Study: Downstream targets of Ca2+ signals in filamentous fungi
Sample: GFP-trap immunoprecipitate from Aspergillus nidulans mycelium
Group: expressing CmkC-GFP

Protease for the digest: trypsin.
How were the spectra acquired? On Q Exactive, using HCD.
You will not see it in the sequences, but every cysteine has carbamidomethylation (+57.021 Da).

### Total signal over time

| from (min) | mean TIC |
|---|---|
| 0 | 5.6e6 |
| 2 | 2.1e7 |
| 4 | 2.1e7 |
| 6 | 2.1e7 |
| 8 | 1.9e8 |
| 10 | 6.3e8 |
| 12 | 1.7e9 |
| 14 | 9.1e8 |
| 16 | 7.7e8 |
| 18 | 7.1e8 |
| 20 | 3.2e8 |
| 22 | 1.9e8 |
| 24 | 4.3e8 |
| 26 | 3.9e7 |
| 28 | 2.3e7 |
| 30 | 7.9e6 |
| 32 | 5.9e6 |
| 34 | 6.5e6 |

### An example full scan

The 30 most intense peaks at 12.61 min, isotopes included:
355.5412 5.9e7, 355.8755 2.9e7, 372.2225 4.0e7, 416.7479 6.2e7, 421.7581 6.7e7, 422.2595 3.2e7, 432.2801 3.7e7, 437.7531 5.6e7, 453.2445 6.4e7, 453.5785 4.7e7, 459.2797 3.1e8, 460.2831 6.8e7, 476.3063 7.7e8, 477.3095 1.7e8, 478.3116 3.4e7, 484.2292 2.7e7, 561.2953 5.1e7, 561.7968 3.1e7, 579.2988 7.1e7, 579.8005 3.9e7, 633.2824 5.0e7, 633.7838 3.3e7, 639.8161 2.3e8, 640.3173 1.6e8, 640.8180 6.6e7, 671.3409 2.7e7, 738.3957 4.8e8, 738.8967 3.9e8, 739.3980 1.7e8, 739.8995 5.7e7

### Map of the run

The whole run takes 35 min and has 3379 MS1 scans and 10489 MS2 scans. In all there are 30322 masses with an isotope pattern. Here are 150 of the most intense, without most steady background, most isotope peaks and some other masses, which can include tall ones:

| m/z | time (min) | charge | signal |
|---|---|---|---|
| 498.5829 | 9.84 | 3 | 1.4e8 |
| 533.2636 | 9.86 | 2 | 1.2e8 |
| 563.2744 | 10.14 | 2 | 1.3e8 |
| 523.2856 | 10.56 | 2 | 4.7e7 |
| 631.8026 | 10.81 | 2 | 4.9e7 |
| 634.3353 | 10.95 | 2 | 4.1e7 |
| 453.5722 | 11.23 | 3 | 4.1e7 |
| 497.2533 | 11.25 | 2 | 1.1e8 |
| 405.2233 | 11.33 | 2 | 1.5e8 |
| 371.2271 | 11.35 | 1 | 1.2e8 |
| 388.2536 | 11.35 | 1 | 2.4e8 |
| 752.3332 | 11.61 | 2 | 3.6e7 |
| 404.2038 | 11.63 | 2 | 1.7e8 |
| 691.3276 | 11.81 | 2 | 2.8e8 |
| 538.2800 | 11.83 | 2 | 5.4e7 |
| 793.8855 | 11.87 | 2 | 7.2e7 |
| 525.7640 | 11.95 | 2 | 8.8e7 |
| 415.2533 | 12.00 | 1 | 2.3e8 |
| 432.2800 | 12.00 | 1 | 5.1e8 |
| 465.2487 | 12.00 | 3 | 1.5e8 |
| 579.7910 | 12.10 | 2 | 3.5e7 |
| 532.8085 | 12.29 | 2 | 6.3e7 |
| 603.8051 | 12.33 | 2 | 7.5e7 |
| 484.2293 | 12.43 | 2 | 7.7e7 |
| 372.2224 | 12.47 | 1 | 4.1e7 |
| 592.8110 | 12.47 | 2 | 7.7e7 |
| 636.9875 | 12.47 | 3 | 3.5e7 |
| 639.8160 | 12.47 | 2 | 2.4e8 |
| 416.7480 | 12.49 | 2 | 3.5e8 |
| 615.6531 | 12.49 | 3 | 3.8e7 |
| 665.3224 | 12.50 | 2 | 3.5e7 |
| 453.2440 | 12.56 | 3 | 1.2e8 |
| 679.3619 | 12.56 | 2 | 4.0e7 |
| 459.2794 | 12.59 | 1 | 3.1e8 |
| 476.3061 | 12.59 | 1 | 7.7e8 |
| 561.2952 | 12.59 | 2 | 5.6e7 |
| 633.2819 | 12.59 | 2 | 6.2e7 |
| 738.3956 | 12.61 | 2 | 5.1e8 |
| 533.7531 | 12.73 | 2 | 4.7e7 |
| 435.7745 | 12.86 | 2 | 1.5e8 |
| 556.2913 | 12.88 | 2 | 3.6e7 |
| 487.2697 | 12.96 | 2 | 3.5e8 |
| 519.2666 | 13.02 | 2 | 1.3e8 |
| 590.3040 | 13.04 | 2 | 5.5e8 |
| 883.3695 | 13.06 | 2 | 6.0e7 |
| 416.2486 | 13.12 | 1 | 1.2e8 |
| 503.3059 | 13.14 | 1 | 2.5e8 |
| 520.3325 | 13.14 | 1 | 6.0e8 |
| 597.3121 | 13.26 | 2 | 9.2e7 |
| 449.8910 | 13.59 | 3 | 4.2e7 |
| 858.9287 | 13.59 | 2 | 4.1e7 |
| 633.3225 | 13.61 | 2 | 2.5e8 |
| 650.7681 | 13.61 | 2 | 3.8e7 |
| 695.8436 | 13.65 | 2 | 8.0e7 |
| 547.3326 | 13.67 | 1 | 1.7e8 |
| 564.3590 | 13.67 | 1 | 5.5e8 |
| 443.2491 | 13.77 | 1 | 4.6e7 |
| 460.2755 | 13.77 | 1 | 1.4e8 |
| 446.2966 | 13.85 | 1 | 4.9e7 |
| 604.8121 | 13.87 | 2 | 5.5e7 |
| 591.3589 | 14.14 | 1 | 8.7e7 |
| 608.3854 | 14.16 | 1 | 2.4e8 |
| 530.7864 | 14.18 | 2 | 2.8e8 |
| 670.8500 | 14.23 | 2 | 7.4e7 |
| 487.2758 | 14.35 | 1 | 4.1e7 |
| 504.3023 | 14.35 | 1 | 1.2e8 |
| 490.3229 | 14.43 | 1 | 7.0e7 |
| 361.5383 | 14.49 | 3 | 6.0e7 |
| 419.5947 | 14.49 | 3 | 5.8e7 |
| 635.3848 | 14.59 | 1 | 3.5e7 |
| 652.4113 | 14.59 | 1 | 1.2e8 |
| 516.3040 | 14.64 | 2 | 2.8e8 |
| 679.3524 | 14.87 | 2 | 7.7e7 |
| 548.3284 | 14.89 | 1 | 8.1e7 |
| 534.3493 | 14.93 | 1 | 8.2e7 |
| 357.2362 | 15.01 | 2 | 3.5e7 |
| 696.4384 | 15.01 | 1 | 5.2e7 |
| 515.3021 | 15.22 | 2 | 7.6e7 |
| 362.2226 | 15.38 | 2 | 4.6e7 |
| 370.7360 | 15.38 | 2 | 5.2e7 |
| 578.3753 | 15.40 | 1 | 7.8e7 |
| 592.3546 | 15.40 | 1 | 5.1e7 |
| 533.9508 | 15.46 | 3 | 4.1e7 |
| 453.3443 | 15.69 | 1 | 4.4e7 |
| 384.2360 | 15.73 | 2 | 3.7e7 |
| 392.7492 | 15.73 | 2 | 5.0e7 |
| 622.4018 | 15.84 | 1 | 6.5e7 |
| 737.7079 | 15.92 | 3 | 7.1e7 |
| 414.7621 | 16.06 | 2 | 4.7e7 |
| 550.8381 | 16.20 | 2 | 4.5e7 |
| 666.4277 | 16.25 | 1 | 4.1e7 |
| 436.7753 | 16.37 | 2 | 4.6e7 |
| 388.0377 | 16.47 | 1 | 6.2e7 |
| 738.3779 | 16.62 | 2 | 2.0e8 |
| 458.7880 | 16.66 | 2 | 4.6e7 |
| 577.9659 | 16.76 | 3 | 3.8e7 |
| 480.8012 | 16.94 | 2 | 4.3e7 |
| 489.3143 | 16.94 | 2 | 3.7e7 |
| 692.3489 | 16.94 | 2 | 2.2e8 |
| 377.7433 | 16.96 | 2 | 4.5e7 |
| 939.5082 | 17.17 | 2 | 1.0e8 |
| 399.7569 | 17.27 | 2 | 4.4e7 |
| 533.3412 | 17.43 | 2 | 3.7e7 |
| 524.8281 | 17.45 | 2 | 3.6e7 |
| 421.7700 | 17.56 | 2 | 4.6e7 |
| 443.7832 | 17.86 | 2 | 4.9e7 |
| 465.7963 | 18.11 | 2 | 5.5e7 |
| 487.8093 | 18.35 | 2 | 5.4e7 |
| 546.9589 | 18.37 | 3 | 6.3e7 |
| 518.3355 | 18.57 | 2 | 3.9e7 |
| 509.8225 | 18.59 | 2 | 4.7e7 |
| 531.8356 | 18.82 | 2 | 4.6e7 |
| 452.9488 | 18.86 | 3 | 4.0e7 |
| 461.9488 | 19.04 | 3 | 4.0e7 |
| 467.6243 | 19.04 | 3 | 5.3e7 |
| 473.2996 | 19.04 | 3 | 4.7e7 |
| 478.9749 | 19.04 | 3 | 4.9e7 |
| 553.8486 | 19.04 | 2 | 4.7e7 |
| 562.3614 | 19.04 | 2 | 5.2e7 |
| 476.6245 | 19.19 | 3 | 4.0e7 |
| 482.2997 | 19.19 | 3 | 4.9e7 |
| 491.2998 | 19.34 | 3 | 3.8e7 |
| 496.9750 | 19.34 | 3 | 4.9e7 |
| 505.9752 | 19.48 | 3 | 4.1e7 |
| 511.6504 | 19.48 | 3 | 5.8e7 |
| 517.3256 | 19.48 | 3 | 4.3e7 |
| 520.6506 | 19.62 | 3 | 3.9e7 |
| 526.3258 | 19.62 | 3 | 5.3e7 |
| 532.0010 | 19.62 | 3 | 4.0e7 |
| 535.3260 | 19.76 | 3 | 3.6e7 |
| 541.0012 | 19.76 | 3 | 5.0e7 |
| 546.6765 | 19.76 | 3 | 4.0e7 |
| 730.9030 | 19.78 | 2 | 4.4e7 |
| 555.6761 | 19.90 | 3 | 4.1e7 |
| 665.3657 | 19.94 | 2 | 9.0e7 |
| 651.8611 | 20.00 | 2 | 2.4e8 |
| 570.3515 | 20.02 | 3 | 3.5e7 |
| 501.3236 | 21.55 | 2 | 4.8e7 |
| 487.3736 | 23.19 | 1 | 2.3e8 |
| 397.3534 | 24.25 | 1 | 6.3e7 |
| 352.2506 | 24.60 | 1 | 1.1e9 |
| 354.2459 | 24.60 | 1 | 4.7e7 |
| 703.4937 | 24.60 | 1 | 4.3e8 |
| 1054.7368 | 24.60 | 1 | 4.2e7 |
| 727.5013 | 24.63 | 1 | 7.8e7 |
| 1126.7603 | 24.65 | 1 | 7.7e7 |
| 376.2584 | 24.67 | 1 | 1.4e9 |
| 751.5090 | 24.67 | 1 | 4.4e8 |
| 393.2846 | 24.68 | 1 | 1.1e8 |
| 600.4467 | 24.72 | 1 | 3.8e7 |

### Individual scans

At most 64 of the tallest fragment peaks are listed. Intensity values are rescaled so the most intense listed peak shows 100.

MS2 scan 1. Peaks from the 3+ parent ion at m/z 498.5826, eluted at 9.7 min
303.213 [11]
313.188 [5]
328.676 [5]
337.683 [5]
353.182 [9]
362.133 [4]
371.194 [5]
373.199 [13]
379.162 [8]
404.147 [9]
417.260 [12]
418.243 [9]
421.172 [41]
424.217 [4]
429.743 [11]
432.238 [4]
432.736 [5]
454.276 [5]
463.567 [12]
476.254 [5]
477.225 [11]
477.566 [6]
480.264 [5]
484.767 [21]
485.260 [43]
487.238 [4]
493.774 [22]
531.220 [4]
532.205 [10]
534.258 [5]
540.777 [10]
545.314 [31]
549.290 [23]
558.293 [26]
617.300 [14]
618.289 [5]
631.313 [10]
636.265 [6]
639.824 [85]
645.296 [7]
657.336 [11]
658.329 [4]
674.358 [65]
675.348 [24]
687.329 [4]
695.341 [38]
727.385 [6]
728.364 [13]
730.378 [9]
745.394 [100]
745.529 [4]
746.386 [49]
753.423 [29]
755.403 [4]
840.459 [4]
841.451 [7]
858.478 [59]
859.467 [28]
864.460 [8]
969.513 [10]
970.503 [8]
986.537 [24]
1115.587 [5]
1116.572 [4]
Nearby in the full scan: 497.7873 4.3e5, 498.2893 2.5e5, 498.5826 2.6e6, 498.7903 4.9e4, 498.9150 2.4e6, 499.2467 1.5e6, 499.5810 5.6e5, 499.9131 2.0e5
Peptide: SQYEQLAEQNRK
How sure: 0.99
Alternative assignments: nothing close
Identified fragments: 303.21 y2, 313.19 internal QLA, 328.68 y5-H2O^2, 337.68 y5^2, 353.18 internal EQL-H2O, 362.13 b3-NH3, 371.19 internal EQL, 373.20 y6^2, 379.16 b3, 417.26 y3, 421.17 internal QYE, 429.74 y7^2, 484.77 y8-H2O^2, 485.26 y8-NH3^2, 493.77 y8^2, 534.26 internal YEQL, 545.31 y4, 549.29 y9-H2O^2, 558.29 y9^2, 631.31 y10-NH3^2, 636.27 b5, 639.82 y10^2, 657.34 y5-NH3, 674.36 y5, 695.34 y11-NH3^2, 727.39 y6-H2O, 728.36 y6-NH3, 745.39 y6, 840.46 y7-H2O, 841.45 y7-NH3, 858.48 y7, 969.51 y8-NH3, 986.54 y8, 1115.59 y9

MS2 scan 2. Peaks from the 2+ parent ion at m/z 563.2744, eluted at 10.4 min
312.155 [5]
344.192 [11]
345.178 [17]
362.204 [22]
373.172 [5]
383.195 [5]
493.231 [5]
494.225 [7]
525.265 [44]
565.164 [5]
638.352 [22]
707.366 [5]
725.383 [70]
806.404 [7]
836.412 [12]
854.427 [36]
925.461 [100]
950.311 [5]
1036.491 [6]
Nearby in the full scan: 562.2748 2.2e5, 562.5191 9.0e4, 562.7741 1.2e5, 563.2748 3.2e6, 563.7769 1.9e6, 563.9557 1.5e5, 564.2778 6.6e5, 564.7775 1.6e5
Peptide: AEAESLYQSK
How sure: 0.99
Alternative assignments: nothing close
Identified fragments: 344.19 y3-H2O, 345.18 y3-NH3, 362.20 y3, 493.23 internal ESLY, 525.27 y4, 638.35 y5, 707.37 y6-H2O, 725.38 y6, 836.41 y7-H2O, 854.43 y7, 925.46 y8, 1036.49 y9-H2O

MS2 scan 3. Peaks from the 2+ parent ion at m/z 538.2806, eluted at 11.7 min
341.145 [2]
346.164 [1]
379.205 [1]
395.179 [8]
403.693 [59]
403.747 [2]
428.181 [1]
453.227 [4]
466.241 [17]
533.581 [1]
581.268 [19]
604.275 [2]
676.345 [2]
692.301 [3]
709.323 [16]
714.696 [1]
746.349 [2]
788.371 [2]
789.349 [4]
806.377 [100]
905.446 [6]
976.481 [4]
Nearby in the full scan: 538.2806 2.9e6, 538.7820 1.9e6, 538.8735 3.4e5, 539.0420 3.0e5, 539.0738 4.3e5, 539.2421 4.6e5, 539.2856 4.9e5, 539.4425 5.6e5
Peptide: VAVPQDSGFR
How sure: 0.99
Alternative assignments: nothing close
Identified fragments: 341.15 internal PQD, 346.16 y6-H2O^2, 379.21 y3, 395.18 y7-NH3^2, 403.69 y7^2, 453.23 y8^2, 466.24 y4, 581.27 y5, 692.30 y6-NH3, 709.32 y6, 788.37 y7-H2O, 789.35 y7-NH3, 806.38 y7, 905.45 y8, 976.48 y9

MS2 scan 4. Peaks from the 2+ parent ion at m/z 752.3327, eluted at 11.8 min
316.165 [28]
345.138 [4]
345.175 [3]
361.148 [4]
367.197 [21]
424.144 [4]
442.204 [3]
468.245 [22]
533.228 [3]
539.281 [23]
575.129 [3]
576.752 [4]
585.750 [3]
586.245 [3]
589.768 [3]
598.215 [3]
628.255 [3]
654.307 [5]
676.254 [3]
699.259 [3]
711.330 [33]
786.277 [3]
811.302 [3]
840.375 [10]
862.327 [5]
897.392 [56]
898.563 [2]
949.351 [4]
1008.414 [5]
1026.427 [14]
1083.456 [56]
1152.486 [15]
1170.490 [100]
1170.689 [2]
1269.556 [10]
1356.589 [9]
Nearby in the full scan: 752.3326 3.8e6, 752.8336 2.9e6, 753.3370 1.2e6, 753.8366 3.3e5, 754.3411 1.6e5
Peptide: FSVSGEGEGDATYGK
How sure: 0.99
Alternative assignments: nothing close
Identified fragments: 316.17 b3-H2O, 345.14 internal GDAT, 367.20 y3, 468.25 y4, 533.23 y11-H2O^2, 539.28 y5, 585.75 y12^2, 654.31 y6, 711.33 y7, 840.38 y8, 897.39 y9, 1026.43 y10, 1083.46 y11, 1152.49 y12-H2O, 1170.49 y12, 1269.56 y13, 1356.59 y14

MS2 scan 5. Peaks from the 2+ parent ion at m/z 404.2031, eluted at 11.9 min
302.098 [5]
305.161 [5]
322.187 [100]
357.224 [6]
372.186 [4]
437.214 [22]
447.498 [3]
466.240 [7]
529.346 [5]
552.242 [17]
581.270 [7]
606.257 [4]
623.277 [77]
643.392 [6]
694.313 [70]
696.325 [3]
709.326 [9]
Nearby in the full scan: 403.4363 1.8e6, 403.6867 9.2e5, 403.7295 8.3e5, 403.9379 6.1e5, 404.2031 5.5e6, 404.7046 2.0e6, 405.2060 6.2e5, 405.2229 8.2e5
Peptide: LAADDFR
How sure: 0.99
Alternative assignments: nothing close
Identified fragments: 302.10 internal ADD, 305.16 y2-NH3, 322.19 y2, 437.21 y3, 552.24 y4, 606.26 y5-NH3, 623.28 y5, 694.31 y6

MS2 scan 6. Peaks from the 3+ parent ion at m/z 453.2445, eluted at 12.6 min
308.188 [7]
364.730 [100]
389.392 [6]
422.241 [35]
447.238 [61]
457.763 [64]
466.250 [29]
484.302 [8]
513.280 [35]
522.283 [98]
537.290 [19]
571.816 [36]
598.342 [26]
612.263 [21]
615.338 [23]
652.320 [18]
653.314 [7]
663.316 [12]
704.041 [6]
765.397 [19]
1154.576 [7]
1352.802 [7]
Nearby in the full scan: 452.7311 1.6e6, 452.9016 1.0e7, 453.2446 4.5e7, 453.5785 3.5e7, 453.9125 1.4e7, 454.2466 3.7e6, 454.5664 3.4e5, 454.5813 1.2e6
Peptide: QSVEADINGLRR
How sure: 0.99
Alternative assignments: nothing close
Identified fragments: 308.19 y5^2, 364.73 y6^2, 422.24 y7^2, 447.24 parent-H2O^3, 457.76 y8^2, 484.30 y4-NH3, 513.28 y9-H2O^2, 522.28 y9^2, 571.82 y10^2, 598.34 y5-NH3, 612.26 b6-H2O, 615.34 y11^2

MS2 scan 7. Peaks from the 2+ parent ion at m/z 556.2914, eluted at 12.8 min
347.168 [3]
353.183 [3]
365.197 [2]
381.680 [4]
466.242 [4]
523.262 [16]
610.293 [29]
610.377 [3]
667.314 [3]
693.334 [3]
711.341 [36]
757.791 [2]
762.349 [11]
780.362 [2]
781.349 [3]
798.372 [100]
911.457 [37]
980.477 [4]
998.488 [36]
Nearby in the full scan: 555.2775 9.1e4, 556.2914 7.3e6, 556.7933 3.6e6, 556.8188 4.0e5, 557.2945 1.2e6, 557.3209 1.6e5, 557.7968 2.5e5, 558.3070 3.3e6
Peptide: ISISTSGGSFR
How sure: 0.99
Alternative assignments: nothing close
Identified fragments: 347.17 y7-H2O^2, 466.24 y4, 523.26 y5, 610.29 y6, 693.33 y7-H2O, 711.34 y7, 780.36 y8-H2O, 781.35 y8-NH3, 798.37 y8, 911.46 y9, 980.48 y10-H2O, 998.49 y10

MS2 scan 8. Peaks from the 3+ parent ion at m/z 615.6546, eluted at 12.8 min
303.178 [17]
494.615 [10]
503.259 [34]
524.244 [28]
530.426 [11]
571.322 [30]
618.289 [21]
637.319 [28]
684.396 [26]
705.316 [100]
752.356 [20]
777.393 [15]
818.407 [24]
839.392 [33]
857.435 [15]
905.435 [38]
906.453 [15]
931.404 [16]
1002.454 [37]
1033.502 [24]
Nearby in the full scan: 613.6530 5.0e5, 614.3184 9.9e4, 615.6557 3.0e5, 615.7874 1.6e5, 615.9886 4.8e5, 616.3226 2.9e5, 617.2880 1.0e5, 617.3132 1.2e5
Peptide: KQISNLQQSISDAEQR
How sure: 0.99
Alternative assignments: nothing close
Identified fragments: 303.18 y2, 503.26 y4, 571.32 b5, 618.29 y5, 684.40 b6, 705.32 y6, 818.41 y7, 905.44 y8, 1033.50 y9

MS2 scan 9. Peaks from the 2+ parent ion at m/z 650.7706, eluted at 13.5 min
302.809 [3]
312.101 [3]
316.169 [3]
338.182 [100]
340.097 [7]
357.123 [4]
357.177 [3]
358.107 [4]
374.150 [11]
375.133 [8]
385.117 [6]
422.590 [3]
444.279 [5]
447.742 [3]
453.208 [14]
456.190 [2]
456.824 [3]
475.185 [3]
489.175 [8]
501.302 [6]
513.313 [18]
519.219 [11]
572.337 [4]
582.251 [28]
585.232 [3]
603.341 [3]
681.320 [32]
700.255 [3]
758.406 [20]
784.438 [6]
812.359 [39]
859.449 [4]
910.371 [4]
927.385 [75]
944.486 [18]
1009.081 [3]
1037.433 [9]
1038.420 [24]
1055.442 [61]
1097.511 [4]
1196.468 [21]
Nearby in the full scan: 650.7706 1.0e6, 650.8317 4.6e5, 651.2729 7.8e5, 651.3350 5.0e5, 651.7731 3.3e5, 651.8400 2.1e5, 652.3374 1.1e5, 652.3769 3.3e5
Peptide: NMQDMVEDYR
How sure: 0.99
Alternative assignments: nothing close
Identified fragments: 338.18 y2, 357.12 b3-NH3, 374.15 b3, 375.13 internal MQD, 453.21 y3, 475.19 internal DMVE, 489.18 b4, 519.22 y8-H2O^2, 582.25 y4, 585.23 y9-NH3^2, 681.32 y5, 812.36 y6, 927.39 y7, 1037.43 y8-H2O, 1038.42 y8-NH3, 1055.44 y8

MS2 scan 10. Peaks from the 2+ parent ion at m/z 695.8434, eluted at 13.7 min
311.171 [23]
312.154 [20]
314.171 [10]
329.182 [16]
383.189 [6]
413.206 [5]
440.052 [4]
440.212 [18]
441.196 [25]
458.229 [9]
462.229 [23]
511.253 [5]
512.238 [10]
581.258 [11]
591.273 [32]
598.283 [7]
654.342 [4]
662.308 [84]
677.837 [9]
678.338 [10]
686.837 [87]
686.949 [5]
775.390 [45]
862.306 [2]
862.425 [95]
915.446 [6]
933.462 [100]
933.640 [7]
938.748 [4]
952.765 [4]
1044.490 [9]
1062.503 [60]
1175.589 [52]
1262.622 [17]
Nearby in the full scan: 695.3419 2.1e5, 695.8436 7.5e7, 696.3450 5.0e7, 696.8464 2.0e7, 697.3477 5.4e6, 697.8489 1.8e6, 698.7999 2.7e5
Peptide: QSLEASLAETEGR
How sure: 0.99
Alternative assignments: nothing close
Identified fragments: 311.17 b3-H2O, 312.15 b3-NH3, 314.17 internal LEA, 329.18 b3, 440.21 b4-H2O, 441.20 b4-NH3, 462.23 y4, 511.25 b5-H2O, 512.24 b5-NH3, 591.27 y5, 598.28 b6-H2O, 662.31 y6, 686.84 parent-H2O^2, 775.39 y7, 862.43 y8, 915.45 y9-H2O, 933.46 y9, 1044.49 y10-H2O, 1062.50 y10, 1175.59 y11, 1262.62 y12

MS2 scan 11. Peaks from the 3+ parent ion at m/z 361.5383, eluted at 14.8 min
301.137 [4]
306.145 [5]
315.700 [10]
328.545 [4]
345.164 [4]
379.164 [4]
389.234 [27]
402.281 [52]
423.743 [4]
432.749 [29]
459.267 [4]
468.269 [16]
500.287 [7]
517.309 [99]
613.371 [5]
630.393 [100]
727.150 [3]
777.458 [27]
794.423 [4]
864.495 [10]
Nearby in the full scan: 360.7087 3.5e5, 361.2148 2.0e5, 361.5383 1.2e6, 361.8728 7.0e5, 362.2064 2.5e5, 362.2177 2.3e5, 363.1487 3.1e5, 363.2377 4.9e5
Peptide: FASFIDKVR
How sure: 0.99
Alternative assignments: nothing close
Identified fragments: 306.15 b3, 315.70 y5^2, 389.23 y6^2, 402.28 y3, 423.74 y7-H2O^2, 432.75 y7^2, 459.27 y8-H2O^2, 468.27 y8^2, 500.29 y4-NH3, 517.31 y4, 613.37 y5-NH3, 630.39 y5, 777.46 y6, 864.50 y7

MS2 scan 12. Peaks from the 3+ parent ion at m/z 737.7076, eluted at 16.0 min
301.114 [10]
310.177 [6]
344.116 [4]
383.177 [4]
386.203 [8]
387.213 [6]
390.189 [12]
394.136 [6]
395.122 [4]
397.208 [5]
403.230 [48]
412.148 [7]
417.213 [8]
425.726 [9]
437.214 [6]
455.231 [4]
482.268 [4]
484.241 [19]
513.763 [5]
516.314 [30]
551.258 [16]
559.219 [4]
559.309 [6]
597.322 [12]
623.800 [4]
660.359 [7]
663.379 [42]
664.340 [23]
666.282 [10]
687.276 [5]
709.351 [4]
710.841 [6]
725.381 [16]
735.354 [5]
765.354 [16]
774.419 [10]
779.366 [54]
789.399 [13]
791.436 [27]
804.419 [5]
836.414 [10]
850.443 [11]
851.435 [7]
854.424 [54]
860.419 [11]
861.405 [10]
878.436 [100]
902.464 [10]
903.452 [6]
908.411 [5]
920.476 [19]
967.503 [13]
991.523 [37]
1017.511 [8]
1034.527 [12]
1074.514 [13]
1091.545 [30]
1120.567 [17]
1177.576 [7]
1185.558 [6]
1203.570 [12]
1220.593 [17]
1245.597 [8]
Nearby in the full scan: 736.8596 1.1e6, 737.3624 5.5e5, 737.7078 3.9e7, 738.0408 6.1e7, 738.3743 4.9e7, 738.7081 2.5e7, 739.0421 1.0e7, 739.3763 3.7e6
Peptide: LGEHNIDVLEGNEQFINAAK
How sure: 0.99
Alternative assignments: nothing close
Identified fragments: 301.11 internal EGN, 386.20 y4-NH3, 390.19 b7^2, 403.23 y4, 437.21 b4, 516.31 y5, 551.26 b5, 663.38 y6, 664.34 b6, 710.84 b13^2, 774.42 y7-NH3, 779.37 b7, 791.44 y7, 850.44 a8, 860.42 b8-H2O, 861.41 b8-NH3, 878.44 b8, 902.46 y8-H2O, 903.45 y8-NH3, 920.48 y8, 991.52 b9, 1017.51 y9-NH3, 1034.53 y9, 1074.51 y10-NH3, 1091.55 y10, 1120.57 b10, 1177.58 b11, 1203.57 y11-NH3, 1220.59 y11

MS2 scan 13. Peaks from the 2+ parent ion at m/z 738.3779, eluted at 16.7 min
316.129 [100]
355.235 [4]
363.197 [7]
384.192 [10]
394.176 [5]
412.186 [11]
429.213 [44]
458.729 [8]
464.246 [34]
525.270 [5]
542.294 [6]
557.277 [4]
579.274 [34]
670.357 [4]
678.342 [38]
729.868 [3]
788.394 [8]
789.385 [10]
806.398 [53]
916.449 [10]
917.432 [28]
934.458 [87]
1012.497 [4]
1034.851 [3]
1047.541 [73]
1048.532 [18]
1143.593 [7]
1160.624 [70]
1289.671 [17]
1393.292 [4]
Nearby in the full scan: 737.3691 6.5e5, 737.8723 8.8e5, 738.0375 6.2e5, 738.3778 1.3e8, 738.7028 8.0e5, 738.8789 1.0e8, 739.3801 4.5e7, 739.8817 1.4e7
Peptide: WELLQQVDTSTR
How sure: 0.99
Alternative assignments: nothing close
Identified fragments: 316.13 b2, 355.24 internal LLQ, 363.20 y3, 429.21 b3, 458.73 y8-H2O^2, 464.25 y4, 542.29 b4, 579.27 y5, 670.36 b5, 678.34 y6, 729.87 parent-NH3^2, 788.39 y7-H2O, 806.40 y7, 916.45 y8-H2O, 917.43 y8-NH3, 934.46 y8, 1047.54 y9, 1143.59 y10-NH3, 1160.62 y10, 1289.67 y11

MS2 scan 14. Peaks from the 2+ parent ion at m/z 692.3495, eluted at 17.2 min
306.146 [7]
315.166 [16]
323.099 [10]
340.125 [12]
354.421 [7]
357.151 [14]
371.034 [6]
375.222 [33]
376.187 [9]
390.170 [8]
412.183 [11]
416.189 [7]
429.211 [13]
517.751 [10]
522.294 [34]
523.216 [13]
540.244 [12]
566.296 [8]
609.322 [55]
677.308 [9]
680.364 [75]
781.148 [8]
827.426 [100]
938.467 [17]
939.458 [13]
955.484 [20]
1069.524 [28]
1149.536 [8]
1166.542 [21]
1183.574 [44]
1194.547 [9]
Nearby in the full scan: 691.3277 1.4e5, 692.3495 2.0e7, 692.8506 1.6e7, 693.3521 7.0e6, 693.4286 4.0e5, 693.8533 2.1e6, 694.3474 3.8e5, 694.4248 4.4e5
Peptide: SLNNQFASFIDK
How sure: 0.99
Alternative assignments: nothing close
Identified fragments: 306.15 internal FAS, 315.17 b3, 357.15 internal NNQ, 375.22 y3, 376.19 internal FID, 412.18 b4-NH3, 429.21 b4, 522.29 y4, 540.24 b5-NH3, 609.32 y5, 680.36 y6, 827.43 y7, 938.47 y8-NH3, 955.48 y8, 1069.52 y9, 1166.54 y10-NH3, 1183.57 y10

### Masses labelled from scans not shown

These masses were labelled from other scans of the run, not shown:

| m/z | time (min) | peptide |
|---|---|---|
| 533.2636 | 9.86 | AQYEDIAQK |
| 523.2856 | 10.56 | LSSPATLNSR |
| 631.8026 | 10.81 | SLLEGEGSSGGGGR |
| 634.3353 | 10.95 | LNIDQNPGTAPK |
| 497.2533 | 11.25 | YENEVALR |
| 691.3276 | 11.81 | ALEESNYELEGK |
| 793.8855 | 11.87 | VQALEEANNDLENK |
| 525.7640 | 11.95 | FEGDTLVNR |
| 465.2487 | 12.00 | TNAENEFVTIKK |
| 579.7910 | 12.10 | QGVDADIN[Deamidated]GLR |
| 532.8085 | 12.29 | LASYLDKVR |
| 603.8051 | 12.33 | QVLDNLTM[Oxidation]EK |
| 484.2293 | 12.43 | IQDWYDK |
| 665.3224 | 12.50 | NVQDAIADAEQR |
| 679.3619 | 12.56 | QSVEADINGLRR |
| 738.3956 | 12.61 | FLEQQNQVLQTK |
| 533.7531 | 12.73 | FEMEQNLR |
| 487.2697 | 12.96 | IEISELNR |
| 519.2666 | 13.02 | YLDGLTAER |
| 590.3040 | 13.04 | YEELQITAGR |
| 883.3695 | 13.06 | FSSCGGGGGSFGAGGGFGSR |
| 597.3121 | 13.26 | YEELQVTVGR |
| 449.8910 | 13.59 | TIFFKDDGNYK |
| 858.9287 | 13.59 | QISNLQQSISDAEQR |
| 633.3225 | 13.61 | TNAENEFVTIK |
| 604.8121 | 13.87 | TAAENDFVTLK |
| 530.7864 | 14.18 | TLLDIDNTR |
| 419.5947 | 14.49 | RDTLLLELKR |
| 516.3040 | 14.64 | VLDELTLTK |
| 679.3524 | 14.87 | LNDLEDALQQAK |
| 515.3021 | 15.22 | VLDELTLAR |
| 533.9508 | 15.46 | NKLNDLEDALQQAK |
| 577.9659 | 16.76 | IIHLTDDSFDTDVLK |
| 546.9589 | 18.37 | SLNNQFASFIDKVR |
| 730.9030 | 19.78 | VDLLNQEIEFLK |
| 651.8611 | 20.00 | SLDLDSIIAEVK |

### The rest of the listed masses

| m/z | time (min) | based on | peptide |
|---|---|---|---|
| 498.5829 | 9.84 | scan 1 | SQYEQLAEQNRK |
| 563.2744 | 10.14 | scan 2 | AEAESLYQSK |
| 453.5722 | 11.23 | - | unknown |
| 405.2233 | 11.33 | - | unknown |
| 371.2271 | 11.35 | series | probably a PEG-type polymer or detergent, in a series with steps of C2H4O |
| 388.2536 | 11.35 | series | probably a PEG-type polymer or detergent, in a series with steps of C2H4O |
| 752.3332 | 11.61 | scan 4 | FSVSGEGEGDATYGK |
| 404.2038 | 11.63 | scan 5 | LAADDFR |
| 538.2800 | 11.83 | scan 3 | VAVPQDSGFR |
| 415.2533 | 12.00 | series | probably a PEG-type polymer or detergent, in a series with steps of C2H4O |
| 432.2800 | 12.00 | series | probably a PEG-type polymer or detergent, in a series with steps of C2H4O |
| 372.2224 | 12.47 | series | probably a PEG-type polymer or detergent, in a series with steps of C2H4O |
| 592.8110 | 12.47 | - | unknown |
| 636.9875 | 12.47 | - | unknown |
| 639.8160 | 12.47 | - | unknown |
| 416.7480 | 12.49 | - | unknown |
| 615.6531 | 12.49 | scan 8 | KQISNLQQSISDAEQR |
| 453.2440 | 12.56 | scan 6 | QSVEADINGLRR |
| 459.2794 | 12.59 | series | probably a PEG-type polymer or detergent, in a series with steps of C2H4O |
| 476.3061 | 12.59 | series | probably a PEG-type polymer or detergent, in a series with steps of C2H4O |
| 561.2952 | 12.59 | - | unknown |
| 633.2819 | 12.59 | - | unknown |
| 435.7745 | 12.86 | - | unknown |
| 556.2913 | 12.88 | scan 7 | ISISTSGGSFR |
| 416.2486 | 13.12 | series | probably a PEG-type polymer or detergent, in a series with steps of C2H4O |
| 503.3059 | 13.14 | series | probably a PEG-type polymer or detergent, in a series with steps of C2H4O |
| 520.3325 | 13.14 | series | probably a PEG-type polymer or detergent, in a series with steps of C2H4O |
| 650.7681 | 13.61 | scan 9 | NMQDMVEDYR |
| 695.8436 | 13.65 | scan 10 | QSLEASLAETEGR |
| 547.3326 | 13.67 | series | probably a PEG-type polymer or detergent, in a series with steps of C2H4O |
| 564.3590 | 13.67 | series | probably a PEG-type polymer or detergent, in a series with steps of C2H4O |
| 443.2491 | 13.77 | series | probably a PEG-type polymer or detergent, in a series with steps of C2H4O |
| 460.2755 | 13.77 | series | probably a PEG-type polymer or detergent, in a series with steps of C2H4O |
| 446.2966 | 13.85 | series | probably a PEG-type polymer or detergent, in a series with steps of C2H4O |
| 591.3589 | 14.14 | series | probably a PEG-type polymer or detergent, in a series with steps of C2H4O |
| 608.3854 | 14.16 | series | probably a PEG-type polymer or detergent, in a series with steps of C2H4O |
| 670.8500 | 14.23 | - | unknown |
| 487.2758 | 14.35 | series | probably a PEG-type polymer or detergent, in a series with steps of C2H4O |
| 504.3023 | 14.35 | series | probably a PEG-type polymer or detergent, in a series with steps of C2H4O |
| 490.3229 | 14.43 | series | probably a PEG-type polymer or detergent, in a series with steps of C2H4O |
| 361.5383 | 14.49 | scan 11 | FASFIDKVR |
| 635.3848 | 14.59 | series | probably a PEG-type polymer or detergent, in a series with steps of C2H4O |
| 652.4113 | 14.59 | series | probably a PEG-type polymer or detergent, in a series with steps of C2H4O |
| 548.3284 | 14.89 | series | probably a PEG-type polymer or detergent, in a series with steps of C2H4O |
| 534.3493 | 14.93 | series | probably a PEG-type polymer or detergent, in a series with steps of C2H4O |
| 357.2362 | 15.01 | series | probably a PEG-type polymer or detergent, in a series with steps of C2H4O |
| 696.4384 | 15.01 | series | probably a PEG-type polymer or detergent, in a series with steps of C2H4O |
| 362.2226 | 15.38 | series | probably a PEG-type polymer or detergent, in a series with steps of C2H4O |
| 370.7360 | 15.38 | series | probably a PEG-type polymer or detergent, in a series with steps of C2H4O |
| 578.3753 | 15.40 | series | probably a PEG-type polymer or detergent, in a series with steps of C2H4O |
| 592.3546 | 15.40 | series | probably a PEG-type polymer or detergent, in a series with steps of C2H4O |
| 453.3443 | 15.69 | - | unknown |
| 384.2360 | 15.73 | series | probably a PEG-type polymer or detergent, in a series with steps of C2H4O |
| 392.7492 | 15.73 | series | probably a PEG-type polymer or detergent, in a series with steps of C2H4O |
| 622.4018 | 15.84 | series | probably a PEG-type polymer or detergent, in a series with steps of C2H4O |
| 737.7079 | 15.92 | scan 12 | LGEHNIDVLEGNEQFINAAK |
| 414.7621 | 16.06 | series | probably a PEG-type polymer or detergent, in a series with steps of C2H4O |
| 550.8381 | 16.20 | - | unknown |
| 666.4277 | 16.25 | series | probably a PEG-type polymer or detergent, in a series with steps of C2H4O |
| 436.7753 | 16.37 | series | probably a PEG-type polymer or detergent, in a series with steps of C2H4O |
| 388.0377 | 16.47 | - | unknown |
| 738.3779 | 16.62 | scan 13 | WELLQQVDTSTR |
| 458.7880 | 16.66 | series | probably a PEG-type polymer or detergent, in a series with steps of C2H4O |
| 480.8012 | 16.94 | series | probably a PEG-type polymer or detergent, in a series with steps of C2H4O |
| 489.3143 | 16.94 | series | probably a PEG-type polymer or detergent, in a series with steps of C2H4O |
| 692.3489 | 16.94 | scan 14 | SLNNQFASFIDK |
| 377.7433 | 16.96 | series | probably a PEG-type polymer or detergent, in a series with steps of C2H4O |
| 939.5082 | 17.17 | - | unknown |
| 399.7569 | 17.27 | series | probably a PEG-type polymer or detergent, in a series with steps of C2H4O |
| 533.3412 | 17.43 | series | probably a PEG-type polymer or detergent, in a series with steps of C2H4O |
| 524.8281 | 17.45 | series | probably a PEG-type polymer or detergent, in a series with steps of C2H4O |
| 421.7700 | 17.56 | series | probably a PEG-type polymer or detergent, in a series with steps of C2H4O |
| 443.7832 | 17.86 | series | probably a PEG-type polymer or detergent, in a series with steps of C2H4O |
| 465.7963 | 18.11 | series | probably a PEG-type polymer or detergent, in a series with steps of C2H4O |
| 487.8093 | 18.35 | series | probably a PEG-type polymer or detergent, in a series with steps of C2H4O |
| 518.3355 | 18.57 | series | probably a PEG-type polymer or detergent, in a series with steps of C2H4O |
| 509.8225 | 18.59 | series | probably a PEG-type polymer or detergent, in a series with steps of C2H4O |
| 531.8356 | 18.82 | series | probably a PEG-type polymer or detergent, in a series with steps of C2H4O |
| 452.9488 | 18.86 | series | probably a PEG-type polymer or detergent, in a series with steps of C2H4O |
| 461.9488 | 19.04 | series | probably a PEG-type polymer or detergent, in a series with steps of C2H4O |
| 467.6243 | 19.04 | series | probably a PEG-type polymer or detergent, in a series with steps of C2H4O |
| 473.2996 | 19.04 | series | probably a PEG-type polymer or detergent, in a series with steps of C2H4O |
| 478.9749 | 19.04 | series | probably a PEG-type polymer or detergent, in a series with steps of C2H4O |
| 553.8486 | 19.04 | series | probably a PEG-type polymer or detergent, in a series with steps of C2H4O |
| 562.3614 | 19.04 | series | probably a PEG-type polymer or detergent, in a series with steps of C2H4O |
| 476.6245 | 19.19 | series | probably a PEG-type polymer or detergent, in a series with steps of C2H4O |
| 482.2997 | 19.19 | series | probably a PEG-type polymer or detergent, in a series with steps of C2H4O |
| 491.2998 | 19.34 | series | probably a PEG-type polymer or detergent, in a series with steps of C2H4O |
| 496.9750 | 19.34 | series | probably a PEG-type polymer or detergent, in a series with steps of C2H4O |
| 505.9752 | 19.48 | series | probably a PEG-type polymer or detergent, in a series with steps of C2H4O |
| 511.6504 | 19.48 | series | probably a PEG-type polymer or detergent, in a series with steps of C2H4O |
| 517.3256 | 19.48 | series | probably a PEG-type polymer or detergent, in a series with steps of C2H4O |
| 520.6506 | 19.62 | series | probably a PEG-type polymer or detergent, in a series with steps of C2H4O |
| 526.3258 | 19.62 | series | probably a PEG-type polymer or detergent, in a series with steps of C2H4O |
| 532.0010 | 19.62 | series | probably a PEG-type polymer or detergent, in a series with steps of C2H4O |
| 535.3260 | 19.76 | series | probably a PEG-type polymer or detergent, in a series with steps of C2H4O |
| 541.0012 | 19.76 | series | probably a PEG-type polymer or detergent, in a series with steps of C2H4O |
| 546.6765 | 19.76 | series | probably a PEG-type polymer or detergent, in a series with steps of C2H4O |
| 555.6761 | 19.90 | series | probably a PEG-type polymer or detergent, in a series with steps of C2H4O |
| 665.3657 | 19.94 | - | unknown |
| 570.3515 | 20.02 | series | probably a PEG-type polymer or detergent, in a series with steps of C2H4O |
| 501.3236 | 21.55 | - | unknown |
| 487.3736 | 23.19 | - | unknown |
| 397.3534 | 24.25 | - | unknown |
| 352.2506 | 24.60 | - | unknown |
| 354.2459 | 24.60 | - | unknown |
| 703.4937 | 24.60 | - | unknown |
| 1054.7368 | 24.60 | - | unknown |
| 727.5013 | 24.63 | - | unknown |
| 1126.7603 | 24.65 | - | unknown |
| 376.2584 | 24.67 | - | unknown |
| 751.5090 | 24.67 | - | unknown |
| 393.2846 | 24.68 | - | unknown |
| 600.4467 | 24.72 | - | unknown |